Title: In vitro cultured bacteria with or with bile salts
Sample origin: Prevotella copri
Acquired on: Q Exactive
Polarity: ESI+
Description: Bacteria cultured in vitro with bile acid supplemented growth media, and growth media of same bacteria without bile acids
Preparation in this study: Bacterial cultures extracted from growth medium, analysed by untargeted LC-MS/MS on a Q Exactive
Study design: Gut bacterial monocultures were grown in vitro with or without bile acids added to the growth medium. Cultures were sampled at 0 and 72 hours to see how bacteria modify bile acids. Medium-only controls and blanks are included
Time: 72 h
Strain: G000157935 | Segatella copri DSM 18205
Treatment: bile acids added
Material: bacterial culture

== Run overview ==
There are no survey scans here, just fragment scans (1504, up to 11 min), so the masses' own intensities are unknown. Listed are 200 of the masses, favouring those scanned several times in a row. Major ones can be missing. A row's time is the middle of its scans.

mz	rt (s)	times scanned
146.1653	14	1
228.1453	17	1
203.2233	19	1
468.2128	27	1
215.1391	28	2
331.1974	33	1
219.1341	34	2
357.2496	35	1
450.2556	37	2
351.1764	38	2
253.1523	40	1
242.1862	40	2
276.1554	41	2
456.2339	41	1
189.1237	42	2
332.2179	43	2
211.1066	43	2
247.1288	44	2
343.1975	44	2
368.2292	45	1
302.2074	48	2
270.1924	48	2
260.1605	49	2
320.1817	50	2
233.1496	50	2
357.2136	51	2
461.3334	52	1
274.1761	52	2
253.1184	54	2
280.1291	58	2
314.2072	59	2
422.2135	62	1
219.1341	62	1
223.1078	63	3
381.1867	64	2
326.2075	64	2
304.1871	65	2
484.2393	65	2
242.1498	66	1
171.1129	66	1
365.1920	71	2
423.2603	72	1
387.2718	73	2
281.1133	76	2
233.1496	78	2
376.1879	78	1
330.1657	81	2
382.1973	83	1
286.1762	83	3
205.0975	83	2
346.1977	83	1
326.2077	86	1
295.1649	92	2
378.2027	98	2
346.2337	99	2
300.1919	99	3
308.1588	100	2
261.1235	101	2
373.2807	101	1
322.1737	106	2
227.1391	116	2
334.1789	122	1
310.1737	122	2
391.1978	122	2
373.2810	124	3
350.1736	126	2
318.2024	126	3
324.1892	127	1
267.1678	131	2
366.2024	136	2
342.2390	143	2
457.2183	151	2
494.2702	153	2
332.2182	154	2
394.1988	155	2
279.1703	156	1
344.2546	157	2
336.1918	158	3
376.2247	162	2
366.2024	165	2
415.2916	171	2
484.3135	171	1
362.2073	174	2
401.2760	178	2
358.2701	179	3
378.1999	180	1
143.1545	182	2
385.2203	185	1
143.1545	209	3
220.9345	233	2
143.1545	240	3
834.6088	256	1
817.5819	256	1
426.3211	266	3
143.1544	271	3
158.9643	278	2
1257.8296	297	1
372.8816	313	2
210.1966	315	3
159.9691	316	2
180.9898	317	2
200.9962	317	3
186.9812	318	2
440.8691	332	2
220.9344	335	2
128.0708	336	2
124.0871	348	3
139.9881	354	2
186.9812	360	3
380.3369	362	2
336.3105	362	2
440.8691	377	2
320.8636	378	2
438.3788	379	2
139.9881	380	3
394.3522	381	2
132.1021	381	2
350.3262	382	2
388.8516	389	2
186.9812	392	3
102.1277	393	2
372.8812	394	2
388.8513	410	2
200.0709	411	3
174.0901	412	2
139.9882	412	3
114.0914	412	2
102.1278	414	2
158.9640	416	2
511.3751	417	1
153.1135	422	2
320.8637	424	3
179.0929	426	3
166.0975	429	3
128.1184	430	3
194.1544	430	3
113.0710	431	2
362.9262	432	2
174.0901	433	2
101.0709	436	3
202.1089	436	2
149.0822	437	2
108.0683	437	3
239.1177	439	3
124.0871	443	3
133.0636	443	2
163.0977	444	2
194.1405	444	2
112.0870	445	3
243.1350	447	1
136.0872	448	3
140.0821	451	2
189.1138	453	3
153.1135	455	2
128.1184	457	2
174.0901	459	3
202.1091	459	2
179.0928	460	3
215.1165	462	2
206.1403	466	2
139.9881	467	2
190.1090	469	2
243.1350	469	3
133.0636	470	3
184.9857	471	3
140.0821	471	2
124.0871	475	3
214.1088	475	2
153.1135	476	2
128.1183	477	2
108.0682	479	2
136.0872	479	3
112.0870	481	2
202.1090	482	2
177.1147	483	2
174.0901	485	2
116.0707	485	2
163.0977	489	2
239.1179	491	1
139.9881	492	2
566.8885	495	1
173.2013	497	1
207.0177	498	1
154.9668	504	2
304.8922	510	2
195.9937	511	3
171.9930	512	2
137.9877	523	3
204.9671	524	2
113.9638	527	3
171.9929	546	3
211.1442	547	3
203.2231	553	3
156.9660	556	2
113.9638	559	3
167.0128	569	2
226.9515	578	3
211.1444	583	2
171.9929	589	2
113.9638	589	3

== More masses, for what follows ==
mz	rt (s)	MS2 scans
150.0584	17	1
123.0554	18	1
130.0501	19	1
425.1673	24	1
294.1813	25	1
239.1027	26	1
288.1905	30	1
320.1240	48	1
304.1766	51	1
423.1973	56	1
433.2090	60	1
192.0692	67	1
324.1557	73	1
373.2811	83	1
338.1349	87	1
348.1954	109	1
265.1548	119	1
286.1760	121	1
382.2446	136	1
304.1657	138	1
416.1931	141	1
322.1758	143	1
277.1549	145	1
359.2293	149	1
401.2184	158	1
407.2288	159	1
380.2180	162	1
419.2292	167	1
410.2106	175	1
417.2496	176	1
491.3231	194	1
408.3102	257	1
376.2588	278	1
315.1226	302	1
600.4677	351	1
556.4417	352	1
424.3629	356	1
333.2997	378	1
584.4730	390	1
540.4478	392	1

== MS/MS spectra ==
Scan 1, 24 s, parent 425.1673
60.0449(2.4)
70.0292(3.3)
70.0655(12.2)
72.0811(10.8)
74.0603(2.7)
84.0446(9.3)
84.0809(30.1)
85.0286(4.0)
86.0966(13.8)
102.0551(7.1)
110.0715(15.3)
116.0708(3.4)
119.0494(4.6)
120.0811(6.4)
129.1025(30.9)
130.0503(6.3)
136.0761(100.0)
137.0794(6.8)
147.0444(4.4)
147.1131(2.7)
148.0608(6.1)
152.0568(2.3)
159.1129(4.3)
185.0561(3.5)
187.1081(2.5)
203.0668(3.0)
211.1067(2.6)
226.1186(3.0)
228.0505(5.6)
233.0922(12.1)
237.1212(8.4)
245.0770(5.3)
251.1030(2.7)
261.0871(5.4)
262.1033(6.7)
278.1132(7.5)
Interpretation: Tentatively Tyr-Asn-Glu, NC(=O)CC(NC(=O)C(N)Cc1ccc(O)cc1)C(=O)NC(CCC(=O)O)C(=O)O or a related isomer (C18H24N4O8, [M+H]+).
Assigned peaks:
  70.0655 C4H8N+
  72.0811 C4H10N+
  84.0446 C4H6NO+
  84.0809 C5H10N+
  85.0286 C4H5O2+
  86.0966 C5H12N+
  102.0551 C4H8NO2+
  110.0715 C5H8N3+
  119.0494 C8H7O+
  120.0811 C8H10N+
  129.1025 C6H13N2O+
  130.0503 C5H8NO3+
  136.0761 C8H10NO+
  147.0444 C9H7O2+
  148.0608 C5H10NO4+
  159.1129 C7H15N2O2+
  228.0505 C9H10NO6+ loss of C9H15N3O2
  233.0922 C12H13N2O3+ loss of C6H12N2O5
  245.0770 C9H13N2O6+ loss of C9H12N2O2
  261.0871 C13H13N2O4+ loss of C5H12N2O4
  262.1033 C9H16N3O6+ loss of C9H9NO2
  278.1132 C13H16N3O4+ loss of C5H9NO4

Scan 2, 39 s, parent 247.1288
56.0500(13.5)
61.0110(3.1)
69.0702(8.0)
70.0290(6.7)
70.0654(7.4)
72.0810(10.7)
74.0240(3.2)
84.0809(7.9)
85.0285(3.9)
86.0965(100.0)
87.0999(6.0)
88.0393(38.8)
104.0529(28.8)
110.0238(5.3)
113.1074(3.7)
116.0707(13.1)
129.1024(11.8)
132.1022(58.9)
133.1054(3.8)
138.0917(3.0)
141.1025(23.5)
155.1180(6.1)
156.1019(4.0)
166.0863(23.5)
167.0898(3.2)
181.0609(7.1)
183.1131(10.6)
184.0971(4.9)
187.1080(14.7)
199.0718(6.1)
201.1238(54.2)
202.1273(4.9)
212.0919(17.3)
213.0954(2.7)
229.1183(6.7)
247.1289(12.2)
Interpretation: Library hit: aspartylleucine; C10H18N2O5; [M+H]+; CC(C)CC(NC(=O)C(N)CC(=O)O)C(=O)O. Regioisomers cannot be ruled out by MS2. Class: Organic acids and derivatives > Carboxylic acids and derivatives.
Assigned peaks:
  56.0500 C3H6N+ loss of C7H13NO5
  69.0702 C5H9+ loss of C5H10N2O5
  70.0290 C3H4NO+ loss of C7H15NO4
  70.0654 C4H8N+ loss of C6H11NO5
  72.0810 C4H10N+ loss of C6H9NO5
  84.0809 C5H10N+ loss of C5H9NO5
  86.0965 C5H12N+ loss of C5H7NO5
  88.0393 C3H6NO2+ loss of C7H13NO3
  110.0238 C5H4NO2+
  113.1074 C6H13N2+ loss of C4H6O5
  116.0707 C5H10NO2+ loss of C5H9NO3
  129.1024 C6H13N2O+ loss of C4H6O4
  132.1022 C6H14NO2+ loss of C4H5NO3
  141.1025 C7H13N2O+ loss of C3H6O4
  155.1180 C8H15N2O+ loss of C2H4O4
  156.1019 C8H14NO2+ loss of C2H5NO3
  166.0863 C9H12NO2+
  183.1131 C9H15N2O2+ loss of CH2O2 + H2O
  184.0971 C9H14NO3+ loss of CH5NO2
  187.1080 C8H15N2O3+ loss of C2H4O2
  201.1238 C9H17N2O3+ loss of CH2O2
  212.0919 C10H14NO4+ loss of H2O + NH3
  229.1183 C10H17N2O4+ loss of H2O
  247.1289 C10H19N2O5+ precursor

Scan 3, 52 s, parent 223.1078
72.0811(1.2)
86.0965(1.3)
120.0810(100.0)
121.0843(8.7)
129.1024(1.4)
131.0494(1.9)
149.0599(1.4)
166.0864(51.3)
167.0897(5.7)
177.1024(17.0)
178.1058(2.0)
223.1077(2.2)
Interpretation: Glycyl-L-phenylalanine, C11H14N2O3, [M+H]+, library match (level 2). SMILES NCC(=O)NC(Cc1ccccc1)C(=O)O.
Assigned peaks:
  120.0810 C8H10N+ phenylalanine immonium
  131.0494 C9H7O+ loss of C2H8N2O2
  149.0599 C9H9O2+ loss of C2H6N2O
  166.0864 C9H12NO2+ loss of C2H3NO
  177.1024 C10H13N2O+ loss of CH2O2
  223.1077 C11H15N2O3+ precursor

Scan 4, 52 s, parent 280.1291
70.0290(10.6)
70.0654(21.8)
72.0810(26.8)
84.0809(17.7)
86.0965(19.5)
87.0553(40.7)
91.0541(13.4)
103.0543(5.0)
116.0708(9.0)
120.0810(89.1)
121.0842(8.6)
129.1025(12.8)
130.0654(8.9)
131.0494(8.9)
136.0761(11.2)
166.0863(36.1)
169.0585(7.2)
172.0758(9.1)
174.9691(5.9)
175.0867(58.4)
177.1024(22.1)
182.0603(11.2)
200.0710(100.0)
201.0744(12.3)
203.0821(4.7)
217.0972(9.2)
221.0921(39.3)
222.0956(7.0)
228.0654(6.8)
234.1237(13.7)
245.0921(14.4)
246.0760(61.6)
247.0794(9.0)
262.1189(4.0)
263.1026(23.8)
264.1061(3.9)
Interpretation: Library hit: asparaginyl-phenylalanine; C13H17N3O4; [M+H]+; NC(=O)CC(N)C(=O)NC(Cc1ccccc1)C(=O)O.
Assigned peaks:
  70.0290 C3H4NO+
  70.0654 C4H8N+
  72.0810 C4H10N+
  84.0809 C5H10N+ loss of C8H8N2O4
  86.0965 C5H12N+ loss of C8H6N2O4
  87.0553 C3H7N2O+ loss of C10H11NO3
  91.0541 C7H7+ benzyl/tropylium
  103.0543 C8H7+ loss of C5H11N3O4
  120.0810 C8H10N+ phenylalanine immonium
  130.0654 C9H8N+ loss of C4H10N2O4
  131.0494 C9H7O+ loss of C4H11N3O3
  166.0863 C9H12NO2+ loss of C4H6N2O2
  172.0758 C11H10NO+ loss of C2H8N2O3
  175.0867 C10H11N2O+ loss of C3H7NO3
  177.1024 C10H13N2O+ loss of C3H5NO3
  182.0603 C12H8NO+
  200.0710 C12H10NO2+
  203.0821 C11H11N2O2+ loss of C2H7NO2
  217.0972 C12H13N2O2+ loss of CH5NO2
  221.0921 C11H13N2O3+ loss of C2H5NO
  234.1237 C12H16N3O2+ loss of CH2O2
  245.0921 C13H13N2O3+ loss of H2O + NH3
  262.1189 C13H16N3O3+ loss of H2O
  263.1026 C13H15N2O4+ loss of NH3

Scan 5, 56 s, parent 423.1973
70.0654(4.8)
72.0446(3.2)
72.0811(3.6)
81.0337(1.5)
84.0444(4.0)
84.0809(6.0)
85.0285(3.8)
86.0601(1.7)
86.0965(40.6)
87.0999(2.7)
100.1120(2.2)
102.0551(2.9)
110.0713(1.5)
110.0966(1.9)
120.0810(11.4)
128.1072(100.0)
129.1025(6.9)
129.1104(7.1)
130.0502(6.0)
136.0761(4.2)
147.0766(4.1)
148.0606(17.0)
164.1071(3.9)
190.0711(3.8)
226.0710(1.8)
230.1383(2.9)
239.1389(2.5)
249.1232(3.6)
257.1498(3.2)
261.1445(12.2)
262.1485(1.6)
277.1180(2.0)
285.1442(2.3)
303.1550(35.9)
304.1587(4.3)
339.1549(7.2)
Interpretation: Tentatively N-Fructosyl isoleucylglutamate, CCC(C)C(NCC1(O)OCC(O)C(O)C1O)C(=O)NC(CCC(=O)O)C(=O)O or a related isomer (C17H30N2O10, [M+H]+).
Structure candidates for C17H30N2O10 [M+H]+, most likely first:
  N-Fructosyl isoleucylglutamate, CCC(C)C(NCC1(O)OCC(O)C(O)C1O)C(=O)NC(CCC(=O)O)C(=O)O: 0.17
  other: 0.83
Assigned peaks:
  70.0654 C4H8N+
  84.0444 C4H6NO+
  84.0809 C5H10N+
  86.0965 C5H12N+
  120.0810 C8H10N+
  128.1072 C7H14NO+
  129.1025 C6H13N2O+
  130.0502 C5H8NO3+
  136.0761 C8H10NO+
  147.0766 C5H11N2O3+
  148.0606 C5H10NO4+
  261.1445 C11H21N2O5+ loss of C6H10O5
  303.1550 C13H23N2O6+ loss of C4H8O4
  339.1549 C16H23N2O6+

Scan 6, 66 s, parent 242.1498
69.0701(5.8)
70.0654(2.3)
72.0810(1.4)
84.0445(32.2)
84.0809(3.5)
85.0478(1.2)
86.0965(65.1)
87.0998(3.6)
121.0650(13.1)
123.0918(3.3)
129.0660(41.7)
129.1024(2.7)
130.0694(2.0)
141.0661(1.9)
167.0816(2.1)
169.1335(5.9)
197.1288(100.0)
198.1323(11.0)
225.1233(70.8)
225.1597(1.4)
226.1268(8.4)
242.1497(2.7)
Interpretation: Tentatively CC(C)CC1NC(=O)C(CCC(N)=O)NC1=O or a related isomer (C11H19N3O3, [M+H]+). Class: Carboxylic acids and derivatives.
Assigned peaks:
  69.0701 C5H9+ loss of C6H11N3O3
  84.0445 C4H6NO+ loss of C7H14N2O2
  86.0965 C5H12N+ loss of C6H8N2O3
  121.0650 C8H9O+ loss of C3H11N3O2
  129.0660 C5H9N2O2+ loss of C6H11NO
  169.1335 C9H17N2O+ loss of C2H3NO2
  197.1288 C10H17N2O2+ loss of CH3NO
  225.1233 C11H17N2O3+ loss of NH3
  242.1497 C11H20N3O3+ precursor

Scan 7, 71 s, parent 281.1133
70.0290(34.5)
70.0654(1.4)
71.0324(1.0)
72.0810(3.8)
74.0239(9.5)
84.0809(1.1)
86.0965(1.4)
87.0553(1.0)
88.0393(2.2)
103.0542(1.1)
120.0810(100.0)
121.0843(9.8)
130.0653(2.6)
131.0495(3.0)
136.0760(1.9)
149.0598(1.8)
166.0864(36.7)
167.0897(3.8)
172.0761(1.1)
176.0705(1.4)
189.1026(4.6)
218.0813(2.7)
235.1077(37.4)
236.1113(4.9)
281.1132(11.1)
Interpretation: [M+H]+ of C13H16N2O5; best candidate, uncertain: beta-aspartyl-phenylalanine, NC(CC(=O)NC(Cc1ccccc1)C(=O)O)C(=O)O.
Structure candidates for C13H16N2O5 [M+H]+, most likely first:
  beta-aspartyl-phenylalanine, NC(CC(=O)NC(Cc1ccccc1)C(=O)O)C(=O)O: 0.62
  Asp-Phe, NC(CC(=O)O)C(=O)NC(Cc1ccccc1)C(=O)O: 0.05
  other: 0.33
Assigned peaks:
  70.0290 C3H4NO+
  74.0239 C2H4NO2+
  120.0810 C8H10N+ loss of C5H7NO5
  166.0864 C9H12NO2+ loss of C4H5NO3
  189.1026 C11H13N2O+ loss of C2H4O4
  235.1077 C12H15N2O3+ loss of CH2O2
  281.1132 C13H17N2O5+ precursor

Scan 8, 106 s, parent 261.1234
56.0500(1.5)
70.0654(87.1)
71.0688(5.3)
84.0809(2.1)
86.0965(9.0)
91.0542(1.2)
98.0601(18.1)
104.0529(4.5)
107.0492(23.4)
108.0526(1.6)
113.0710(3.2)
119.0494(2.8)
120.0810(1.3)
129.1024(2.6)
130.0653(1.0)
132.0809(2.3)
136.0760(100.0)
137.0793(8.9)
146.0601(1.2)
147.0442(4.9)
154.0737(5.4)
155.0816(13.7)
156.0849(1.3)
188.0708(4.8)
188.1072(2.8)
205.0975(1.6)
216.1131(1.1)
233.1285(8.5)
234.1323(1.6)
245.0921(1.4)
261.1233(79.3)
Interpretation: Level 2: cyclo(tyrosyl-prolyl) | C14H16N2O3 | [M+H]+ | O=C1C(Cc2ccc(O)cc2)N=C(O)C2CCCN12.
Assigned peaks:
  70.0654 C4H8N+ pyrrolinium (proline/pyrrolidine immonium)
  98.0601 C5H8NO+ loss of C9H9NO2
  107.0492 C7H7O+ hydroxybenzyl
  113.0710 C5H9N2O+ loss of C9H8O2
  119.0494 C8H7O+ loss of C6H10N2O2
  136.0760 C8H10NO+ tyrosine immonium
  147.0442 C9H7O2+ loss of C5H10N2O
  155.0816 C7H11N2O2+ loss of C7H6O
  188.1072 C12H14NO+ loss of C2H3NO2
  233.1285 C13H17N2O2+ loss of CO
  261.1233 C14H17N2O3+ precursor

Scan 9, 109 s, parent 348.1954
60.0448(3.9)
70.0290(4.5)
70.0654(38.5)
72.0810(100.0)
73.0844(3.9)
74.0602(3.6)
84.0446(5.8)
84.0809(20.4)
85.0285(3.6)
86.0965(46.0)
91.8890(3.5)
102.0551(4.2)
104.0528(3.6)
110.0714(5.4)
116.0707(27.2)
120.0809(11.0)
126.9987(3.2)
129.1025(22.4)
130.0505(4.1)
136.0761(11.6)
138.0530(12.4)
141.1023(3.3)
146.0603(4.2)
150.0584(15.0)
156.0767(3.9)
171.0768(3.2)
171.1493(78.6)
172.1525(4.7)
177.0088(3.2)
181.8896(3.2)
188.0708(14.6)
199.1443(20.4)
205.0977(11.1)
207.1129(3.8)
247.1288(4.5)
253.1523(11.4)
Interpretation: Tentatively Val-Val-Met, CSCCC(NC(=O)C(NC(=O)C(N)C(C)C)C(C)C)C(=O)O or a related isomer (C15H29N3O4S, [M+H]+).
Assigned peaks:
  70.0290 C3H4NO+
  70.0654 C4H8N+
  72.0810 C4H10N+
  84.0446 C4H6NO+
  84.0809 C5H10N+
  86.0965 C5H12N+
  102.0551 C4H8NO2+
  110.0714 C5H8N3+
  116.0707 C5H10NO2+
  120.0809 C8H10N+
  129.1025 C6H13N2O+
  130.0505 C5H8NO3+
  136.0761 C8H10NO+
  146.0603 C9H8NO+
  150.0584 C5H12NO2S+ loss of C10H18N2O2
  171.1493 C9H19N2O+ loss of C6H11NO3S
  188.0708 C11H10NO2+
  199.1443 C10H19N2O2+ loss of C5H11NO2S

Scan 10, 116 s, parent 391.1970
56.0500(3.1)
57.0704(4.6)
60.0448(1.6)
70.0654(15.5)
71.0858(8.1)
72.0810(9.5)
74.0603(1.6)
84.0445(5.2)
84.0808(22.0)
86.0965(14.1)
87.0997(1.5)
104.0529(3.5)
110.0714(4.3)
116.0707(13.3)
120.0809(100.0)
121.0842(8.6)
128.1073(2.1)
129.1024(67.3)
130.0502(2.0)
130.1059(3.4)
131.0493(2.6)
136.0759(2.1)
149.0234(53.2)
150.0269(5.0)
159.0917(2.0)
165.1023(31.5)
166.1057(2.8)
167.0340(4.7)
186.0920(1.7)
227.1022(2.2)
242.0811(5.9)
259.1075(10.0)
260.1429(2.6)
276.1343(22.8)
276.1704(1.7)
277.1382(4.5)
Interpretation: Tentatively Phe-Gln-Pro, NC(=O)CCC(NC(=O)C(N)Cc1ccccc1)C(=O)N1CCCC1C(=O)O or a related isomer (C19H26N4O5, [M+H]+). Class: Carboxylic acids and derivatives.
Assigned peaks:
  57.0704 C4H9+
  70.0654 C4H8N+
  71.0858 C5H11+
  72.0810 C4H10N+
  84.0445 C4H6NO+
  84.0808 C5H10N+
  86.0965 C5H12N+
  110.0714 C5H8N3+
  116.0707 C5H10NO2+
  120.0809 C8H10N+
  129.1024 C6H13N2O+
  149.0234 C8H5O3+
  165.1023 C9H13N2O+
  167.0340 C8H7O4+
  242.0811 C14H12NO3+ loss of C5H15N3O2
  259.1075 C14H15N2O3+ loss of C5H12N2O2
  276.1343 C14H18N3O3+ loss of C5H9NO2

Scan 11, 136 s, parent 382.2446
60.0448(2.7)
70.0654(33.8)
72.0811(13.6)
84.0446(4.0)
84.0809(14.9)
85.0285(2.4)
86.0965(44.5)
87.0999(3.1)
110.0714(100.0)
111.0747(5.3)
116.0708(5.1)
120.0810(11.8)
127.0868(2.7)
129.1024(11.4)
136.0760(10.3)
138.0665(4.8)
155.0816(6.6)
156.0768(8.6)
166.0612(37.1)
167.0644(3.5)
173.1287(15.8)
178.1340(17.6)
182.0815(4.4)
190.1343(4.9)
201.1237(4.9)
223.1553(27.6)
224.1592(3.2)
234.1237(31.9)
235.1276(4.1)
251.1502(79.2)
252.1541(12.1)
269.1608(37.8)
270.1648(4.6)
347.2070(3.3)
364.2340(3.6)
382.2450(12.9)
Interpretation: Tentatively CCC(C)C(N)C(=O)NC(Cc1cnc[nH]1)C(=O)NC(CC(C)C)C(=O)O or a related isomer (C18H31N5O4, [M+H]+).
Assigned peaks:
  70.0654 C4H8N+
  72.0811 C4H10N+
  84.0446 C4H6NO+
  84.0809 C5H10N+
  86.0965 C5H12N+
  110.0714 C5H8N3+
  116.0708 C5H10NO2+
  120.0810 C8H10N+
  129.1024 C6H13N2O+
  136.0760 C8H10NO+
  138.0665 C6H8N3O+
  155.0816 C7H11N2O2+
  156.0768 C6H10N3O2+
  166.0612 C7H8N3O2+
  173.1287 C8H17N2O2+
  178.1340 C10H16N3+
  182.0815 C9H12NO3+
  190.1343 C11H16N3+ loss of C7H16N2O4
  201.1237 C9H17N2O3+ loss of C9H15N3O
  223.1553 C11H19N4O+ loss of C7H13NO3
  234.1237 C12H16N3O2+ loss of C6H16N2O2
  251.1502 C12H19N4O2+ loss of C6H13NO2
  269.1608 C12H21N4O3+ loss of C6H11NO
  382.2450 C18H32N5O4+ precursor

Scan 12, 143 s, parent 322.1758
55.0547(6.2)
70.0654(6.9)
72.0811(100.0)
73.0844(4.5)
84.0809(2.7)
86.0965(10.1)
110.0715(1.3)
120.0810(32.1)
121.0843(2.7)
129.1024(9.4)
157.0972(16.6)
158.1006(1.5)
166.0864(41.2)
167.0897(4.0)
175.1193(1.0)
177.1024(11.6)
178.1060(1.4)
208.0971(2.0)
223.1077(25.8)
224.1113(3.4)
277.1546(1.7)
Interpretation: Tentatively Val-Gly-Phe, CC(C)C(N)C(=O)NCC(=O)NC(Cc1ccccc1)C(=O)O or a related isomer (C16H23N3O4, [M+H]+). Class: Polypeptides.
Assigned peaks:
  55.0547 C4H7+
  70.0654 C4H8N+
  72.0811 C4H10N+
  86.0965 C5H12N+
  120.0810 C8H10N+
  129.1024 C6H13N2O+ loss of C10H11NO3
  157.0972 C7H13N2O2+ loss of C9H11NO2
  166.0864 C9H12NO2+ loss of C7H12N2O2
  177.1024 C10H13N2O+ loss of C6H11NO3
  223.1077 C11H15N2O3+ loss of C5H9NO

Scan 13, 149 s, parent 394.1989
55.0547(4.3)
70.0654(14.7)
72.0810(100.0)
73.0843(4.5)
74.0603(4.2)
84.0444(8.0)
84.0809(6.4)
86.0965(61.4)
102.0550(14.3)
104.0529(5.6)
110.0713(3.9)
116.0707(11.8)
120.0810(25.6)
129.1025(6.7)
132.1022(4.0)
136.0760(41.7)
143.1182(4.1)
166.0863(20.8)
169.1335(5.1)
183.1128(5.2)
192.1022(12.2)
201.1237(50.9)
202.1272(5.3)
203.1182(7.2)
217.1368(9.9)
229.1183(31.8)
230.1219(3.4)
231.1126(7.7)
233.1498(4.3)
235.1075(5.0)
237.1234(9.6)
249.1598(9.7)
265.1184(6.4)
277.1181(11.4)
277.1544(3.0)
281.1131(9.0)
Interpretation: Formula C19H27N3O6, ion [M+H]+. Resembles Glu-Val-Phe (CC(C)C(NC(=O)C(N)CCC(=O)O)C(=O)NC(Cc1ccccc1)C(=O)O) but not peak for peak; possibly an isomer. Class: Organic Polymers / Polypeptides.
Assigned peaks:
  55.0547 C4H7+
  70.0654 C4H8N+
  72.0810 C4H10N+
  74.0603 C3H8NO+
  84.0444 C4H6NO+
  84.0809 C5H10N+
  86.0965 C5H12N+
  102.0550 C4H8NO2+
  110.0713 C5H8N3+
  116.0707 C5H10NO2+
  120.0810 C8H10N+
  129.1025 C6H13N2O+
  136.0760 C8H10NO+
  143.1182 C7H15N2O+
  166.0863 C9H12NO2+
  183.1128 C9H15N2O2+
  201.1237 C9H17N2O3+ loss of C10H11NO3
  229.1183 C10H17N2O4+ loss of C9H11NO2

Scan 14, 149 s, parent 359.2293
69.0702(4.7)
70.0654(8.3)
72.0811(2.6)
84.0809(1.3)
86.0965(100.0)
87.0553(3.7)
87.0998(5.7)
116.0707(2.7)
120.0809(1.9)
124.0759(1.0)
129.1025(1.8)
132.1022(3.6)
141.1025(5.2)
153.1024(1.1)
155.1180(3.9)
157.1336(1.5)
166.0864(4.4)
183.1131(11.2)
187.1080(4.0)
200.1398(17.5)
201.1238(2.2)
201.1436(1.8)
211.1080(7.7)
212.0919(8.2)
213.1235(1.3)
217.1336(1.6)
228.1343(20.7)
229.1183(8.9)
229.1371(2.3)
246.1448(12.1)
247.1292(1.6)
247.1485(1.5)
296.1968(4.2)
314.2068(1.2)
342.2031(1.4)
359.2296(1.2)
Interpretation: Tentatively Leu-Asn-Ile, CCC(C)C(NC(=O)C(CC(N)=O)NC(=O)C(N)CC(C)C)C(=O)O or a related isomer (C16H30N4O5, [M+H]+).
Structure candidates for C16H30N4O5 [M+H]+, most likely first:
  Leu-Asn-Ile, CCC(C)C(NC(=O)C(CC(N)=O)NC(=O)C(N)CC(C)C)C(=O)O: 0.17
  Ile-Asn-Ile, CCC(C)C(N)C(=O)NC(CC(N)=O)C(=O)NC(C(=O)O)C(C)CC: 0.12
  Ile-Asn-Leu, CCC(C)C(N)C(=O)NC(CC(N)=O)C(=O)NC(CC(C)C)C(=O)O: 0.07
  Leu-Asn-Leu, CC(C)CC(N)C(=O)NC(CC(N)=O)C(=O)NC(CC(C)C)C(=O)O: 0.06
  other: 0.58
Assigned peaks:
  69.0702 C5H9+
  70.0654 C4H8N+
  86.0965 C5H12N+
  141.1025 C7H13N2O+
  166.0864 C9H12NO2+ loss of C7H19N3O3
  183.1131 C9H15N2O2+ loss of C7H16N2O3
  187.1080 C8H15N2O3+ loss of C8H16N2O2
  200.1398 C9H18N3O2+ loss of C7H13NO3
  211.1080 C10H15N2O3+ loss of C6H16N2O2
  212.0919 C10H14NO4+ loss of C6H17N3O
  228.1343 C10H18N3O3+ loss of C6H13NO2
  229.1183 C10H17N2O4+ loss of C6H14N2O
  246.1448 C10H20N3O4+ loss of C6H11NO
  296.1968 C15H26N3O3+ loss of CH5NO2
  359.2296 C16H31N4O5+ precursor

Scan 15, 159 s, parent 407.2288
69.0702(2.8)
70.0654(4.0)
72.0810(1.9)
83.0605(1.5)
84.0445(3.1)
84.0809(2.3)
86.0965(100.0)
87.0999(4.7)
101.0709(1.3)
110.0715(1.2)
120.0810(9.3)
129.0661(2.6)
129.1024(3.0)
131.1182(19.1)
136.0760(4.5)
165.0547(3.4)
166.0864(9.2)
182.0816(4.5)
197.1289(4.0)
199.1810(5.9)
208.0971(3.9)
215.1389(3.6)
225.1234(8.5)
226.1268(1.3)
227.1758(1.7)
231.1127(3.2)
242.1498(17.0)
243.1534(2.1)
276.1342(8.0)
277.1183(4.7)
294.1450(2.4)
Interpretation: Tentatively Leu-Gln-Phe, CC(C)CC(N)C(=O)NC(CCC(N)=O)C(=O)NC(Cc1ccccc1)C(=O)O or a related isomer (C20H30N4O5, [M+H]+). Class: Polypeptides.
Assigned peaks:
  70.0654 C4H8N+
  86.0965 C5H12N+
  120.0810 C8H10N+
  131.1182 C6H15N2O+
  136.0760 C8H10NO+
  166.0864 C9H12NO2+
  182.0816 C9H12NO3+
  199.1810 C11H23N2O+
  225.1234 C11H17N2O3+ loss of C9H14N2O2
  242.1498 C11H20N3O3+ loss of C9H11NO2
  276.1342 C14H18N3O3+ loss of C6H13NO2
  277.1183 C14H17N2O4+ loss of C6H14N2O

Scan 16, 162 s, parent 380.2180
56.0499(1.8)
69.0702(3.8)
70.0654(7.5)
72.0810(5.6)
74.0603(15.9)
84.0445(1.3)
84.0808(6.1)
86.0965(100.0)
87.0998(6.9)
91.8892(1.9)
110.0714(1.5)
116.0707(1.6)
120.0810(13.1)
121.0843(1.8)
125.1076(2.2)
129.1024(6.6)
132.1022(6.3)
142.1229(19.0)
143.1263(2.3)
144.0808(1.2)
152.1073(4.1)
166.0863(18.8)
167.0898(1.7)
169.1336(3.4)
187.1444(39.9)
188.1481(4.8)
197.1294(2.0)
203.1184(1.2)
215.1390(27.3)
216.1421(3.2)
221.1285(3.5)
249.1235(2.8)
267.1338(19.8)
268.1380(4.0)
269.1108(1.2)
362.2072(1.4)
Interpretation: Tentatively Ile-Thr-Phe, CCC(C)C(N)C(=O)NC(C(=O)NC(Cc1ccccc1)C(=O)O)C(C)O or a related isomer (C19H29N3O5, [M+H]+). Class: Polypeptides.
Assigned peaks:
  70.0654 C4H8N+
  72.0810 C4H10N+
  74.0603 C3H8NO+
  84.0808 C5H10N+
  86.0965 C5H12N+
  120.0810 C8H10N+
  129.1024 C6H13N2O+
  132.1022 C6H14NO2+
  142.1229 C8H16NO+
  152.1073 C9H14NO+
  166.0863 C9H12NO2+
  187.1444 C9H19N2O2+ loss of C10H11NO3
  215.1390 C10H19N2O3+ loss of C9H11NO2
  267.1338 C13H19N2O4+ loss of C6H11NO

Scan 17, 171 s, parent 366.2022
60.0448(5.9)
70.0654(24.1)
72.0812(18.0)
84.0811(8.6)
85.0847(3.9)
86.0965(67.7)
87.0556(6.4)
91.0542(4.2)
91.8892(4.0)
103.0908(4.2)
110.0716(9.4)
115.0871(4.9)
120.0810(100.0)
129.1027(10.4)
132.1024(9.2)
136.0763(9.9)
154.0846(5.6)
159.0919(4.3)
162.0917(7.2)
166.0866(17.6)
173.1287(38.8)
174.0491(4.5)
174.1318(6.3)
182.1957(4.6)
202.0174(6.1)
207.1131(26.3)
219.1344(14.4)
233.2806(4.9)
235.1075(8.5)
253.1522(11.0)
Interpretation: Tentatively Leu-Ser-Phe, CC(C)CC(N)C(=O)NC(CO)C(=O)NC(Cc1ccccc1)C(=O)O or a related isomer (C18H27N3O5, [M+H]+). Class: Polypeptides.
Assigned peaks:
  60.0448 C2H6NO+
  70.0654 C4H8N+
  72.0812 C4H10N+
  84.0811 C5H10N+
  86.0965 C5H12N+
  87.0556 C3H7N2O+
  91.0542 C7H7+
  110.0716 C5H8N3+
  115.0871 C5H11N2O+
  120.0810 C8H10N+
  129.1027 C6H13N2O+
  132.1024 C6H14NO2+
  136.0763 C8H10NO+
  159.0919 C10H11N2+
  162.0917 C10H12NO+
  166.0866 C9H12NO2+
  173.1287 C8H17N2O2+ loss of C10H11NO3
  207.1131 C11H15N2O2+ loss of C7H13NO3
  219.1344 C9H19N2O4+ loss of C9H9NO
  235.1075 C12H15N2O3+ loss of C6H13NO2

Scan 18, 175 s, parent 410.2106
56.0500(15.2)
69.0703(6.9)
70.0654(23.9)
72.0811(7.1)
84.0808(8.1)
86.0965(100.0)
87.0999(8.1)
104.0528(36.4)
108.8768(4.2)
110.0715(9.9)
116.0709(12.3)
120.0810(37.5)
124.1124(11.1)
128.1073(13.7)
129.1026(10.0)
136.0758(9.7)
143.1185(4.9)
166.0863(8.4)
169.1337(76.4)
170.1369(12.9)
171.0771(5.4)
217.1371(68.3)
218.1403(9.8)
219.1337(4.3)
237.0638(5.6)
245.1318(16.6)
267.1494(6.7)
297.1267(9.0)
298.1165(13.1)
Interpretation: Tentatively Ile-Met-Phe, CCC(C)C(N)C(=O)NC(CCSC)C(=O)NC(Cc1ccccc1)C(=O)O or a related isomer (C20H31N3O4S, [M+H]+).
Structure candidates for C20H31N3O4S [M+H]+, most likely first:
  Ile-Met-Phe, CCC(C)C(N)C(=O)NC(CCSC)C(=O)NC(Cc1ccccc1)C(=O)O: 0.12
  Leu-Met-Phe, CSCCC(NC(=O)C(N)CC(C)C)C(=O)NC(Cc1ccccc1)C(=O)O: 0.07
  other: 0.81
Assigned peaks:
  56.0500 C3H6N+
  69.0703 C5H9+
  70.0654 C4H8N+
  72.0811 C4H10N+
  84.0808 C5H10N+
  86.0965 C5H12N+
  104.0528 C4H10NS+
  110.0715 C5H8N3+
  116.0709 C5H10NO2+
  120.0810 C8H10N+
  124.1124 C8H14N+
  128.1073 C7H14NO+
  129.1026 C6H13N2O+
  136.0758 C8H10NO+
  143.1185 C7H15N2O+
  166.0863 C9H12NO2+
  169.1337 C9H17N2O+
  171.0771 C7H11N2O3+
  217.1371 C10H21N2OS+ loss of C10H11NO3
  219.1337 C9H19N2O4+ loss of C11H13NS
  267.1494 C17H19N2O+
  297.1267 C14H21N2O3S+ loss of C6H11NO

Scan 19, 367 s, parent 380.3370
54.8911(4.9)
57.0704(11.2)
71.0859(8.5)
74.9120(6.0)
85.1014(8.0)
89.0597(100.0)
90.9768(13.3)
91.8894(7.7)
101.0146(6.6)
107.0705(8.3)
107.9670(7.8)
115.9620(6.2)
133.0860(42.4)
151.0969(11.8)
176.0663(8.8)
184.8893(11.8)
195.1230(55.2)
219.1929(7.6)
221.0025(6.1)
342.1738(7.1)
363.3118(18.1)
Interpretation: [M+NH4]+ of C20H42O5; probably 3,6,9,12-Tetraoxatetracosan-1-ol, CCCCCCCCCCCCOCCOCCOCCOCCO or a near isomer. Class: Organooxygen compounds.
Assigned peaks:
  57.0704 C4H9+
  71.0859 C5H11+
  85.1014 C6H13+
  107.0705 C4H11O3+
  151.0969 C6H15O4+
  195.1230 C8H19O5+ loss of C12H27N
  363.3118 C20H43O5+ loss of NH3

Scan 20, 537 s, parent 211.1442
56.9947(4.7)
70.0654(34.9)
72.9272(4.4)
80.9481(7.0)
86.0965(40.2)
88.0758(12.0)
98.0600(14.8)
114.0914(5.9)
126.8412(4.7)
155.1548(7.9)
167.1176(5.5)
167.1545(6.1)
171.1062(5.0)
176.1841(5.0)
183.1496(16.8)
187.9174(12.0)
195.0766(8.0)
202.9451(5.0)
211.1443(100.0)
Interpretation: Level 3: C11H18N2O2 | [M+H]+ | Cyclo(proline-leucine) or isomer | CC(C)CC1NC(=O)C2CCCN2C1=O. Compound class: Organic acids and derivatives > Carboxylic acids and derivatives.
Assigned peaks:
  70.0654 C4H8N+ loss of C7H11NO2
  86.0965 C5H12N+ loss of C6H7NO2
  98.0600 C5H8NO+ loss of C6H11NO
  114.0914 C6H12NO+ loss of C5H7NO
  155.1548 C9H19N2+ loss of C2O2
  167.1545 C10H19N2+ loss of CO2
  183.1496 C10H19N2O+ loss of CO
  211.1443 C11H19N2O2+ precursor

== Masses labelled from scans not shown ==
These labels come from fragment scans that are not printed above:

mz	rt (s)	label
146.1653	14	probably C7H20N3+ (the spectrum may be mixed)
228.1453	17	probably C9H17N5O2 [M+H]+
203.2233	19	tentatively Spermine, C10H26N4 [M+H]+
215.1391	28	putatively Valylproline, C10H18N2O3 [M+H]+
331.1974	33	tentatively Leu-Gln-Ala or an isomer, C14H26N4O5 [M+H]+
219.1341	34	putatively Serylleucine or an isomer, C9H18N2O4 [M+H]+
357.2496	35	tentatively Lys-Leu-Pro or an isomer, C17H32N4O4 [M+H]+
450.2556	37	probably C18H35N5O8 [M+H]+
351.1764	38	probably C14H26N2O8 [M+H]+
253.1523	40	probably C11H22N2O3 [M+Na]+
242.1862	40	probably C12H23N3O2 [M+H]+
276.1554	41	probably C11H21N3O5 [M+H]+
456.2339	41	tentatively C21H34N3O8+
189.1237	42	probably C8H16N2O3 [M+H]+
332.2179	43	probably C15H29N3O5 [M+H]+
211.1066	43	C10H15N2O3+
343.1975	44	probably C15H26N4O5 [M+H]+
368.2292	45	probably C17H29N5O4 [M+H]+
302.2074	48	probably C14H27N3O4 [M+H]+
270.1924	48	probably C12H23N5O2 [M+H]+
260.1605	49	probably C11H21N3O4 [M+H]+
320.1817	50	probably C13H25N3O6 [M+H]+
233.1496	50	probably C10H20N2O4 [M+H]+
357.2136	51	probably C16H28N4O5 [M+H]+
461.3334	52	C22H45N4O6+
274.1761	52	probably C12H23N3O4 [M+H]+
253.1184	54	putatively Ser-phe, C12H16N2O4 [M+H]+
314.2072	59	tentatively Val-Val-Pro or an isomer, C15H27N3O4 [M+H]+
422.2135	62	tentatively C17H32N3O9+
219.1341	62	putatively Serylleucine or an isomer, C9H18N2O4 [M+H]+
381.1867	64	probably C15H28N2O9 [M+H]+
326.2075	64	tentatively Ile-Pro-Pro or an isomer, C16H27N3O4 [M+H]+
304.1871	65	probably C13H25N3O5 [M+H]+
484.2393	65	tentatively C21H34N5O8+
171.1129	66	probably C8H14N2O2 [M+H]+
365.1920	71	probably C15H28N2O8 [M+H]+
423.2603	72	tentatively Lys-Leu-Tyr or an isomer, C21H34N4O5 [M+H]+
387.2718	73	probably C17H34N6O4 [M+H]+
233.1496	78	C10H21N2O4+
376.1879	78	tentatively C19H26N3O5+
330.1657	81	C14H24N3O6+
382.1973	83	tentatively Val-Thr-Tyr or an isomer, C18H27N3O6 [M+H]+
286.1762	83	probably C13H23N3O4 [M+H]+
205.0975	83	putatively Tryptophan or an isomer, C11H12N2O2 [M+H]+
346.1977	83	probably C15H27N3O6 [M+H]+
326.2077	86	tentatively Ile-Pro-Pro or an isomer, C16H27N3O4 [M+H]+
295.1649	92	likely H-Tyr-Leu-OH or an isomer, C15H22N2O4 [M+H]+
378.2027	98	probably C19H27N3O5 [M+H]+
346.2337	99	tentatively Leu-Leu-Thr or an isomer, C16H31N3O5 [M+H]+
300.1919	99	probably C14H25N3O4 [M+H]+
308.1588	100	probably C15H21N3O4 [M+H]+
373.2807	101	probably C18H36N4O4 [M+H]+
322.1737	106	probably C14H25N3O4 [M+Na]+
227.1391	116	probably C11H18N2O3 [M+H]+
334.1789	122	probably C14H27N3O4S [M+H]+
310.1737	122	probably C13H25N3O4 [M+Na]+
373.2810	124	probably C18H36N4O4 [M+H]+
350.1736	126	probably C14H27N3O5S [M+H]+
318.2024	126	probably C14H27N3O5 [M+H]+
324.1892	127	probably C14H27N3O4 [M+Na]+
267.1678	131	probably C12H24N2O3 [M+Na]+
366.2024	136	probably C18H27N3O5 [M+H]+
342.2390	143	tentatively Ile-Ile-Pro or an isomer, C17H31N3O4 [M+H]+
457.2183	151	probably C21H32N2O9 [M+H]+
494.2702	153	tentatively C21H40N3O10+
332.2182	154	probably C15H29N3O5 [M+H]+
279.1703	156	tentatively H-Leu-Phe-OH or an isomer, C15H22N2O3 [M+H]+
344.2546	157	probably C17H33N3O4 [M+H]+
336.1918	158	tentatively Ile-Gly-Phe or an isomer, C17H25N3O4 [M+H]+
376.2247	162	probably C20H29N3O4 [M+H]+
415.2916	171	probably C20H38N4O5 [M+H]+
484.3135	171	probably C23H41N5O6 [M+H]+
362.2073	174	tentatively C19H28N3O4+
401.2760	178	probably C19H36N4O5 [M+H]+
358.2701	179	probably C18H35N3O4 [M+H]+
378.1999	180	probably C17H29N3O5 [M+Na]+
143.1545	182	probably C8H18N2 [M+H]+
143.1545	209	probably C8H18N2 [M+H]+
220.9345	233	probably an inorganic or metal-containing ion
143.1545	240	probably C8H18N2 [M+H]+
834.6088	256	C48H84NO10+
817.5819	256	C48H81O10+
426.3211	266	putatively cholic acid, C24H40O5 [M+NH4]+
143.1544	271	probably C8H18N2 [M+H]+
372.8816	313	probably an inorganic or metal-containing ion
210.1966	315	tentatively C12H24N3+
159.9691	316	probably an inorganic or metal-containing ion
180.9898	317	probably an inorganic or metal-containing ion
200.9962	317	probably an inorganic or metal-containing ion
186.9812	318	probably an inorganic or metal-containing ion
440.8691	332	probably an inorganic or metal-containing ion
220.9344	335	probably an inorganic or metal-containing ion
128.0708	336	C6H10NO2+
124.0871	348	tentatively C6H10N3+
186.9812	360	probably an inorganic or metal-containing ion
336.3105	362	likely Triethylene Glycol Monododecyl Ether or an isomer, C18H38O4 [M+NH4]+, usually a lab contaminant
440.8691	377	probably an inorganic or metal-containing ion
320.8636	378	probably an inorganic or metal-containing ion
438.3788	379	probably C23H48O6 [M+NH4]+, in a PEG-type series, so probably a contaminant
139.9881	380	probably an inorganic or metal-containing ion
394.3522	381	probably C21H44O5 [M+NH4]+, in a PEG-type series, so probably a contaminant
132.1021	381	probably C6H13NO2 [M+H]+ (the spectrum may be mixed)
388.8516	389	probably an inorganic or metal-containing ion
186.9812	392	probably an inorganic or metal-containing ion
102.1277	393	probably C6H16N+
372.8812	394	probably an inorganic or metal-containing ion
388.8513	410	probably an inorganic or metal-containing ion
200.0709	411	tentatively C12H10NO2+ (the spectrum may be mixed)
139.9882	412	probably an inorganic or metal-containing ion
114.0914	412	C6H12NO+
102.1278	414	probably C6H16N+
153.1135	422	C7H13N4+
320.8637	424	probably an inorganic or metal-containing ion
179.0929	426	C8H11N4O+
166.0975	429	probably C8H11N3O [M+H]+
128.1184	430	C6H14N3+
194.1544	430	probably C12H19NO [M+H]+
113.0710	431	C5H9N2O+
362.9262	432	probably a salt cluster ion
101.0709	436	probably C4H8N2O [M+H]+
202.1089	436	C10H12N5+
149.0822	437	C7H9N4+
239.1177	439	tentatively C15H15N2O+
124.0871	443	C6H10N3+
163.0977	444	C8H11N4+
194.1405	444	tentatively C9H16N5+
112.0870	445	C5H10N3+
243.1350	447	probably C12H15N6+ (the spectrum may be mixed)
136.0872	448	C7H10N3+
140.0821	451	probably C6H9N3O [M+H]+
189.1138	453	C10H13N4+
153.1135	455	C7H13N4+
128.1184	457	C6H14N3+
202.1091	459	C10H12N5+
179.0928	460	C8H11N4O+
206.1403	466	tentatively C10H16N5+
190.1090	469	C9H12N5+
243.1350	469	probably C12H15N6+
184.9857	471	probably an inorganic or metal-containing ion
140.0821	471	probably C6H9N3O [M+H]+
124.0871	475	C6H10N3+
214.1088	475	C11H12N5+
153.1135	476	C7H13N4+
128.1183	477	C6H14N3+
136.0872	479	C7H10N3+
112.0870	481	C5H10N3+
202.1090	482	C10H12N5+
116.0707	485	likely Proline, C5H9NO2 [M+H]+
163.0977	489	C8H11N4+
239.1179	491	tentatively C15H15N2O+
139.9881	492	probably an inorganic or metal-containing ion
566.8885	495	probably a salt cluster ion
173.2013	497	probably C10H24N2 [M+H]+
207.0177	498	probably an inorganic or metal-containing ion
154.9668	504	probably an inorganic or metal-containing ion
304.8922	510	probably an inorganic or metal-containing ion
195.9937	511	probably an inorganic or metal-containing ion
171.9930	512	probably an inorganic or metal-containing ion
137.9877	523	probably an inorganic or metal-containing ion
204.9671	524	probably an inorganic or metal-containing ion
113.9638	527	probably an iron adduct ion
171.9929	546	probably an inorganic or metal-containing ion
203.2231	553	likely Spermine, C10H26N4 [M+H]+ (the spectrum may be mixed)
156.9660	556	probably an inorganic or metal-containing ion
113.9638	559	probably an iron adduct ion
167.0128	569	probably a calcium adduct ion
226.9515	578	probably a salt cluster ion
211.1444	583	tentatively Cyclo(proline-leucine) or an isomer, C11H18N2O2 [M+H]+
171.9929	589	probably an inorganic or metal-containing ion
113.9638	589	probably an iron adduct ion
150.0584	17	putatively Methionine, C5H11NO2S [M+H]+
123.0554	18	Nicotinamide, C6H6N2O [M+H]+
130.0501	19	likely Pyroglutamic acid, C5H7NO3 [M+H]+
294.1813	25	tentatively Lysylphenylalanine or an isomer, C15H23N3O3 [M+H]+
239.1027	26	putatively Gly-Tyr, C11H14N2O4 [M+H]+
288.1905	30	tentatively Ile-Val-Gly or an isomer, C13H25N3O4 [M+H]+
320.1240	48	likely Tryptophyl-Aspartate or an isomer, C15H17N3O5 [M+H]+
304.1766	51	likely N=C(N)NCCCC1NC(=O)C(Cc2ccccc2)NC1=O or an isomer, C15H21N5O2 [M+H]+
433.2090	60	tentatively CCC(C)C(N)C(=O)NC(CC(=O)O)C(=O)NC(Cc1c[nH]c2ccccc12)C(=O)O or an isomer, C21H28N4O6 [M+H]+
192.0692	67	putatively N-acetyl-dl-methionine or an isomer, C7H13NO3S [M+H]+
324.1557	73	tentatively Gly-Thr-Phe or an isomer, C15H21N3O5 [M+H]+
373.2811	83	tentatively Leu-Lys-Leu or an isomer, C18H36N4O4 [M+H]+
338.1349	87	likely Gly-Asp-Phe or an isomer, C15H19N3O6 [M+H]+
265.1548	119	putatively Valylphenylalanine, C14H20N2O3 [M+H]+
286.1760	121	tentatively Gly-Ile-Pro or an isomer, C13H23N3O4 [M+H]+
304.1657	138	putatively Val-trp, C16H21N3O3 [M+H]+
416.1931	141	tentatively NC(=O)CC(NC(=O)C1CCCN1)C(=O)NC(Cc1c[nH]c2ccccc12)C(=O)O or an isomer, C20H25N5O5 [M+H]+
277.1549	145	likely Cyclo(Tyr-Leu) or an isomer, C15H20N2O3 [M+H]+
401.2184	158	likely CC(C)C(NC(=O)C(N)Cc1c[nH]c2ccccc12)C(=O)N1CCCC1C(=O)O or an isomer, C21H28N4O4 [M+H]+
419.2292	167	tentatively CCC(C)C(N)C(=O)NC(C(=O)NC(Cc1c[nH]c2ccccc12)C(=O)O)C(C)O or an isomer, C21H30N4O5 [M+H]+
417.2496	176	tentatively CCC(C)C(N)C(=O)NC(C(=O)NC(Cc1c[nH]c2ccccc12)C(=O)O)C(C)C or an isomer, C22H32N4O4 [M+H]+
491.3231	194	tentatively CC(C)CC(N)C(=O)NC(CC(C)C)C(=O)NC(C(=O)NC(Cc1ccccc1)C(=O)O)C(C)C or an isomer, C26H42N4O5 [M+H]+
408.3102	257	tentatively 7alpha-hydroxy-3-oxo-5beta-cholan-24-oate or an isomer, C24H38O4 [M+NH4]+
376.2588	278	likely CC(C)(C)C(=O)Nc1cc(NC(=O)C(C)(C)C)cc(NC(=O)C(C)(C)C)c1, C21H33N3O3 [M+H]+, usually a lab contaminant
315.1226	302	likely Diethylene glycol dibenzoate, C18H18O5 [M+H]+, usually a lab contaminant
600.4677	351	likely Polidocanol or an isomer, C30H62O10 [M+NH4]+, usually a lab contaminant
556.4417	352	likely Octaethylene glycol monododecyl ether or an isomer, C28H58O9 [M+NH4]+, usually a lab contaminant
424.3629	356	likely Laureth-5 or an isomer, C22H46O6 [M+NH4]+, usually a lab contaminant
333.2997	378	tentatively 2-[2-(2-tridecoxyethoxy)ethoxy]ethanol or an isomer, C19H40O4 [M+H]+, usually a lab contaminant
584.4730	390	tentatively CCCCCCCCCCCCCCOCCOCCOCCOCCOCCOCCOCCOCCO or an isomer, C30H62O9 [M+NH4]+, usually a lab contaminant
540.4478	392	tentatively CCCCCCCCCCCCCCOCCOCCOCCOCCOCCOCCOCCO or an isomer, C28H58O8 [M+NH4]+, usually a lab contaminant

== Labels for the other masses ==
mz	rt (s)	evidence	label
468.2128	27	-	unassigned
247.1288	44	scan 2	putatively aspartylleucine or an isomer, C10H18N2O5 [M+H]+
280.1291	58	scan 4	putatively asparaginyl-phenylalanine, C13H17N3O4 [M+H]+
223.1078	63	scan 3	putatively Glycyl-L-phenylalanine, C11H14N2O3 [M+H]+
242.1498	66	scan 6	tentatively CC(C)CC1NC(=O)C(CCC(N)=O)NC1=O or an isomer, C11H19N3O3 [M+H]+
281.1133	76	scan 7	tentatively beta-aspartyl-phenylalanine, C13H16N2O5 [M+H]+
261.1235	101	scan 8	putatively cyclo(tyrosyl-prolyl), C14H16N2O3 [M+H]+
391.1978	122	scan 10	tentatively Phe-Gln-Pro or an isomer, C19H26N4O5 [M+H]+
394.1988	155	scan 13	tentatively Glu-Val-Phe or an isomer, C19H27N3O6 [M+H]+
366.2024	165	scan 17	tentatively Leu-Ser-Phe or an isomer, C18H27N3O5 [M+H]+
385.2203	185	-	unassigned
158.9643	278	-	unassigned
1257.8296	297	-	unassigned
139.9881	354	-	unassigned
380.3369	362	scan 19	likely 3,6,9,12-Tetraoxatetracosan-1-ol or an isomer, C20H42O5 [M+NH4]+, usually a lab contaminant
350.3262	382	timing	probably [M+NH4]+ of the molecule that gives 333.2997 (tentatively 2-[2-(2-tridecoxyethoxy)ethoxy]ethanol or an isomer), usually a lab contaminant
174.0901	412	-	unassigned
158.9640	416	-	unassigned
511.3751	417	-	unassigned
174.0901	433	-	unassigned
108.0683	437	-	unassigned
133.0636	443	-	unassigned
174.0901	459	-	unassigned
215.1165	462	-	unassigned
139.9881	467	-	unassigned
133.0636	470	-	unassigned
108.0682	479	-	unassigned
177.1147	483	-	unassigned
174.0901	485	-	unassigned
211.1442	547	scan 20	tentatively Cyclo(proline-leucine) or an isomer, C11H18N2O2 [M+H]+
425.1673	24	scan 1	tentatively Tyr-Asn-Glu or an isomer, C18H24N4O8 [M+H]+
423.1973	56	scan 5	tentatively N-Fructosyl isoleucylglutamate or an isomer, C17H30N2O10 [M+H]+
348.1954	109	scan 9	tentatively Val-Val-Met or an isomer, C15H29N3O4S [M+H]+
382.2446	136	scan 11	tentatively CCC(C)C(N)C(=O)NC(Cc1cnc[nH]1)C(=O)NC(CC(C)C)C(=O)O or an isomer, C18H31N5O4 [M+H]+
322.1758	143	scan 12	tentatively Val-Gly-Phe or an isomer, C16H23N3O4 [M+H]+
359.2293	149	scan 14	tentatively Leu-Asn-Ile or an isomer, C16H30N4O5 [M+H]+
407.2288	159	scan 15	tentatively Leu-Gln-Phe or an isomer, C20H30N4O5 [M+H]+
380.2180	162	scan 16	tentatively Ile-Thr-Phe or an isomer, C19H29N3O5 [M+H]+
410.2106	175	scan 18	tentatively Ile-Met-Phe or an isomer, C20H31N3O4S [M+H]+

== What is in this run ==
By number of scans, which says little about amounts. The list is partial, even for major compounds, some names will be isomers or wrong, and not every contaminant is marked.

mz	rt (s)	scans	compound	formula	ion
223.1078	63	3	putatively Glycyl-L-phenylalanine	C11H14N2O3	[M+H]+
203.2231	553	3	likely Spermine (the spectrum may be mixed)	C10H26N4	[M+H]+
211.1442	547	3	tentatively Cyclo(proline-leucine) or an isomer	C11H18N2O2	[M+H]+
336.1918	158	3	tentatively Ile-Gly-Phe or an isomer	C17H25N3O4	[M+H]+
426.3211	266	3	putatively cholic acid	C24H40O5	[M+NH4]+
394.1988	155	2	tentatively Glu-Val-Phe or an isomer	C19H27N3O6	[M+H]+
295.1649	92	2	likely H-Tyr-Leu-OH or an isomer	C15H22N2O4	[M+H]+
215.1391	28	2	putatively Valylproline	C10H18N2O3	[M+H]+
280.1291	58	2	putatively asparaginyl-phenylalanine	C13H17N3O4	[M+H]+
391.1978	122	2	tentatively Phe-Gln-Pro or an isomer	C19H26N4O5	[M+H]+
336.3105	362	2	likely Triethylene Glycol Monododecyl Ether or an isomer, usually a lab contaminant	C18H38O4	[M+NH4]+
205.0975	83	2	putatively Tryptophan or an isomer	C11H12N2O2	[M+H]+
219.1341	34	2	putatively Serylleucine or an isomer	C9H18N2O4	[M+H]+
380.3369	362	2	likely 3,6,9,12-Tetraoxatetracosan-1-ol or an isomer, usually a lab contaminant	C20H42O5	[M+NH4]+
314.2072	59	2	tentatively Val-Val-Pro or an isomer	C15H27N3O4	[M+H]+
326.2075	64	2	tentatively Ile-Pro-Pro or an isomer	C16H27N3O4	[M+H]+
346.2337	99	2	tentatively Leu-Leu-Thr or an isomer	C16H31N3O5	[M+H]+
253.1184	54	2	putatively Ser-phe	C12H16N2O4	[M+H]+
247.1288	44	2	putatively aspartylleucine or an isomer	C10H18N2O5	[M+H]+
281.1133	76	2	tentatively beta-aspartyl-phenylalanine	C13H16N2O5	[M+H]+
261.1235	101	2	putatively cyclo(tyrosyl-prolyl)	C14H16N2O3	[M+H]+
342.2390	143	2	tentatively Ile-Ile-Pro or an isomer	C17H31N3O4	[M+H]+
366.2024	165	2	tentatively Leu-Ser-Phe or an isomer	C18H27N3O5	[M+H]+
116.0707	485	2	likely Proline	C5H9NO2	[M+H]+
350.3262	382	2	tentatively 2-[2-(2-tridecoxyethoxy)ethoxy]ethanol or an isomer, usually a lab contaminant	C19H40O4	probably [M+NH4]+
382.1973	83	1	tentatively Val-Thr-Tyr or an isomer	C18H27N3O6	[M+H]+
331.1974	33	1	tentatively Leu-Gln-Ala or an isomer	C14H26N4O5	[M+H]+
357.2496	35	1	tentatively Lys-Leu-Pro or an isomer	C17H32N4O4	[M+H]+
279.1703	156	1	tentatively H-Leu-Phe-OH or an isomer	C15H22N2O3	[M+H]+
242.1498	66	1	tentatively CC(C)CC1NC(=O)C(CCC(N)=O)NC1=O or an isomer	C11H19N3O3	[M+H]+
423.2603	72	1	tentatively Lys-Leu-Tyr or an isomer	C21H34N4O5	[M+H]+
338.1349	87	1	likely Gly-Asp-Phe or an isomer	C15H19N3O6	[M+H]+
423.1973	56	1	tentatively N-Fructosyl isoleucylglutamate or an isomer	C17H30N2O10	[M+H]+
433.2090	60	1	tentatively CCC(C)C(N)C(=O)NC(CC(=O)O)C(=O)NC(Cc1c[nH]c2ccccc12)C(=O)O or an isomer	C21H28N4O6	[M+H]+
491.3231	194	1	tentatively CC(C)CC(N)C(=O)NC(CC(C)C)C(=O)NC(C(=O)NC(Cc1ccccc1)C(=O)O)C(C)C or an isomer	C26H42N4O5	[M+H]+
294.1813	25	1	tentatively Lysylphenylalanine or an isomer	C15H23N3O3	[M+H]+
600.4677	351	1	likely Polidocanol or an isomer, usually a lab contaminant	C30H62O10	[M+NH4]+
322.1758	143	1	tentatively Val-Gly-Phe or an isomer	C16H23N3O4	[M+H]+
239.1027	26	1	putatively Gly-Tyr	C11H14N2O4	[M+H]+
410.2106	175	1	tentatively Ile-Met-Phe or an isomer	C20H31N3O4S	[M+H]+
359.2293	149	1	tentatively Leu-Asn-Ile or an isomer	C16H30N4O5	[M+H]+
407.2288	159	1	tentatively Leu-Gln-Phe or an isomer	C20H30N4O5	[M+H]+
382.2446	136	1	tentatively CCC(C)C(N)C(=O)NC(Cc1cnc[nH]1)C(=O)NC(CC(C)C)C(=O)O or an isomer	C18H31N5O4	[M+H]+
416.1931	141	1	tentatively NC(=O)CC(NC(=O)C1CCCN1)C(=O)NC(Cc1c[nH]c2ccccc12)C(=O)O or an isomer	C20H25N5O5	[M+H]+
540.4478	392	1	tentatively CCCCCCCCCCCCCCOCCOCCOCCOCCOCCOCCOCCO or an isomer, usually a lab contaminant	C28H58O8	[M+NH4]+
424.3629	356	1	likely Laureth-5 or an isomer, usually a lab contaminant	C22H46O6	[M+NH4]+
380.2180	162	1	tentatively Ile-Thr-Phe or an isomer	C19H29N3O5	[M+H]+
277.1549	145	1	likely Cyclo(Tyr-Leu) or an isomer	C15H20N2O3	[M+H]+
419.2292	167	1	tentatively CCC(C)C(N)C(=O)NC(C(=O)NC(Cc1c[nH]c2ccccc12)C(=O)O)C(C)O or an isomer	C21H30N4O5	[M+H]+
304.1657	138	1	putatively Val-trp	C16H21N3O3	[M+H]+
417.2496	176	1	tentatively CCC(C)C(N)C(=O)NC(C(=O)NC(Cc1c[nH]c2ccccc12)C(=O)O)C(C)C or an isomer	C22H32N4O4	[M+H]+
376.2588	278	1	likely CC(C)(C)C(=O)Nc1cc(NC(=O)C(C)(C)C)cc(NC(=O)C(C)(C)C)c1, usually a lab contaminant	C21H33N3O3	[M+H]+
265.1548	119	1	putatively Valylphenylalanine	C14H20N2O3	[M+H]+
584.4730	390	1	tentatively CCCCCCCCCCCCCCOCCOCCOCCOCCOCCOCCOCCOCCO or an isomer, usually a lab contaminant	C30H62O9	[M+NH4]+
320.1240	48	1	likely Tryptophyl-Aspartate or an isomer	C15H17N3O5	[M+H]+
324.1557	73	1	tentatively Gly-Thr-Phe or an isomer	C15H21N3O5	[M+H]+
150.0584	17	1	putatively Methionine	C5H11NO2S	[M+H]+
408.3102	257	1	tentatively 7alpha-hydroxy-3-oxo-5beta-cholan-24-oate or an isomer	C24H38O4	[M+NH4]+
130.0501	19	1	likely Pyroglutamic acid	C5H7NO3	[M+H]+
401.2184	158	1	likely CC(C)C(NC(=O)C(N)Cc1c[nH]c2ccccc12)C(=O)N1CCCC1C(=O)O or an isomer	C21H28N4O4	[M+H]+
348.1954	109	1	tentatively Val-Val-Met or an isomer	C15H29N3O4S	[M+H]+
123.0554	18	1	Nicotinamide	C6H6N2O	[M+H]+
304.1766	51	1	likely N=C(N)NCCCC1NC(=O)C(Cc2ccccc2)NC1=O or an isomer	C15H21N5O2	[M+H]+
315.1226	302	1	likely Diethylene glycol dibenzoate, usually a lab contaminant	C18H18O5	[M+H]+
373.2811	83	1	tentatively Leu-Lys-Leu or an isomer	C18H36N4O4	[M+H]+
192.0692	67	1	putatively N-acetyl-dl-methionine or an isomer	C7H13NO3S	[M+H]+
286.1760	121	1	tentatively Gly-Ile-Pro or an isomer	C13H23N3O4	[M+H]+
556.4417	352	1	likely Octaethylene glycol monododecyl ether or an isomer, usually a lab contaminant	C28H58O9	[M+NH4]+
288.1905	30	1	tentatively Ile-Val-Gly or an isomer	C13H25N3O4	[M+H]+
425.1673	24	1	tentatively Tyr-Asn-Glu or an isomer	C18H24N4O8	[M+H]+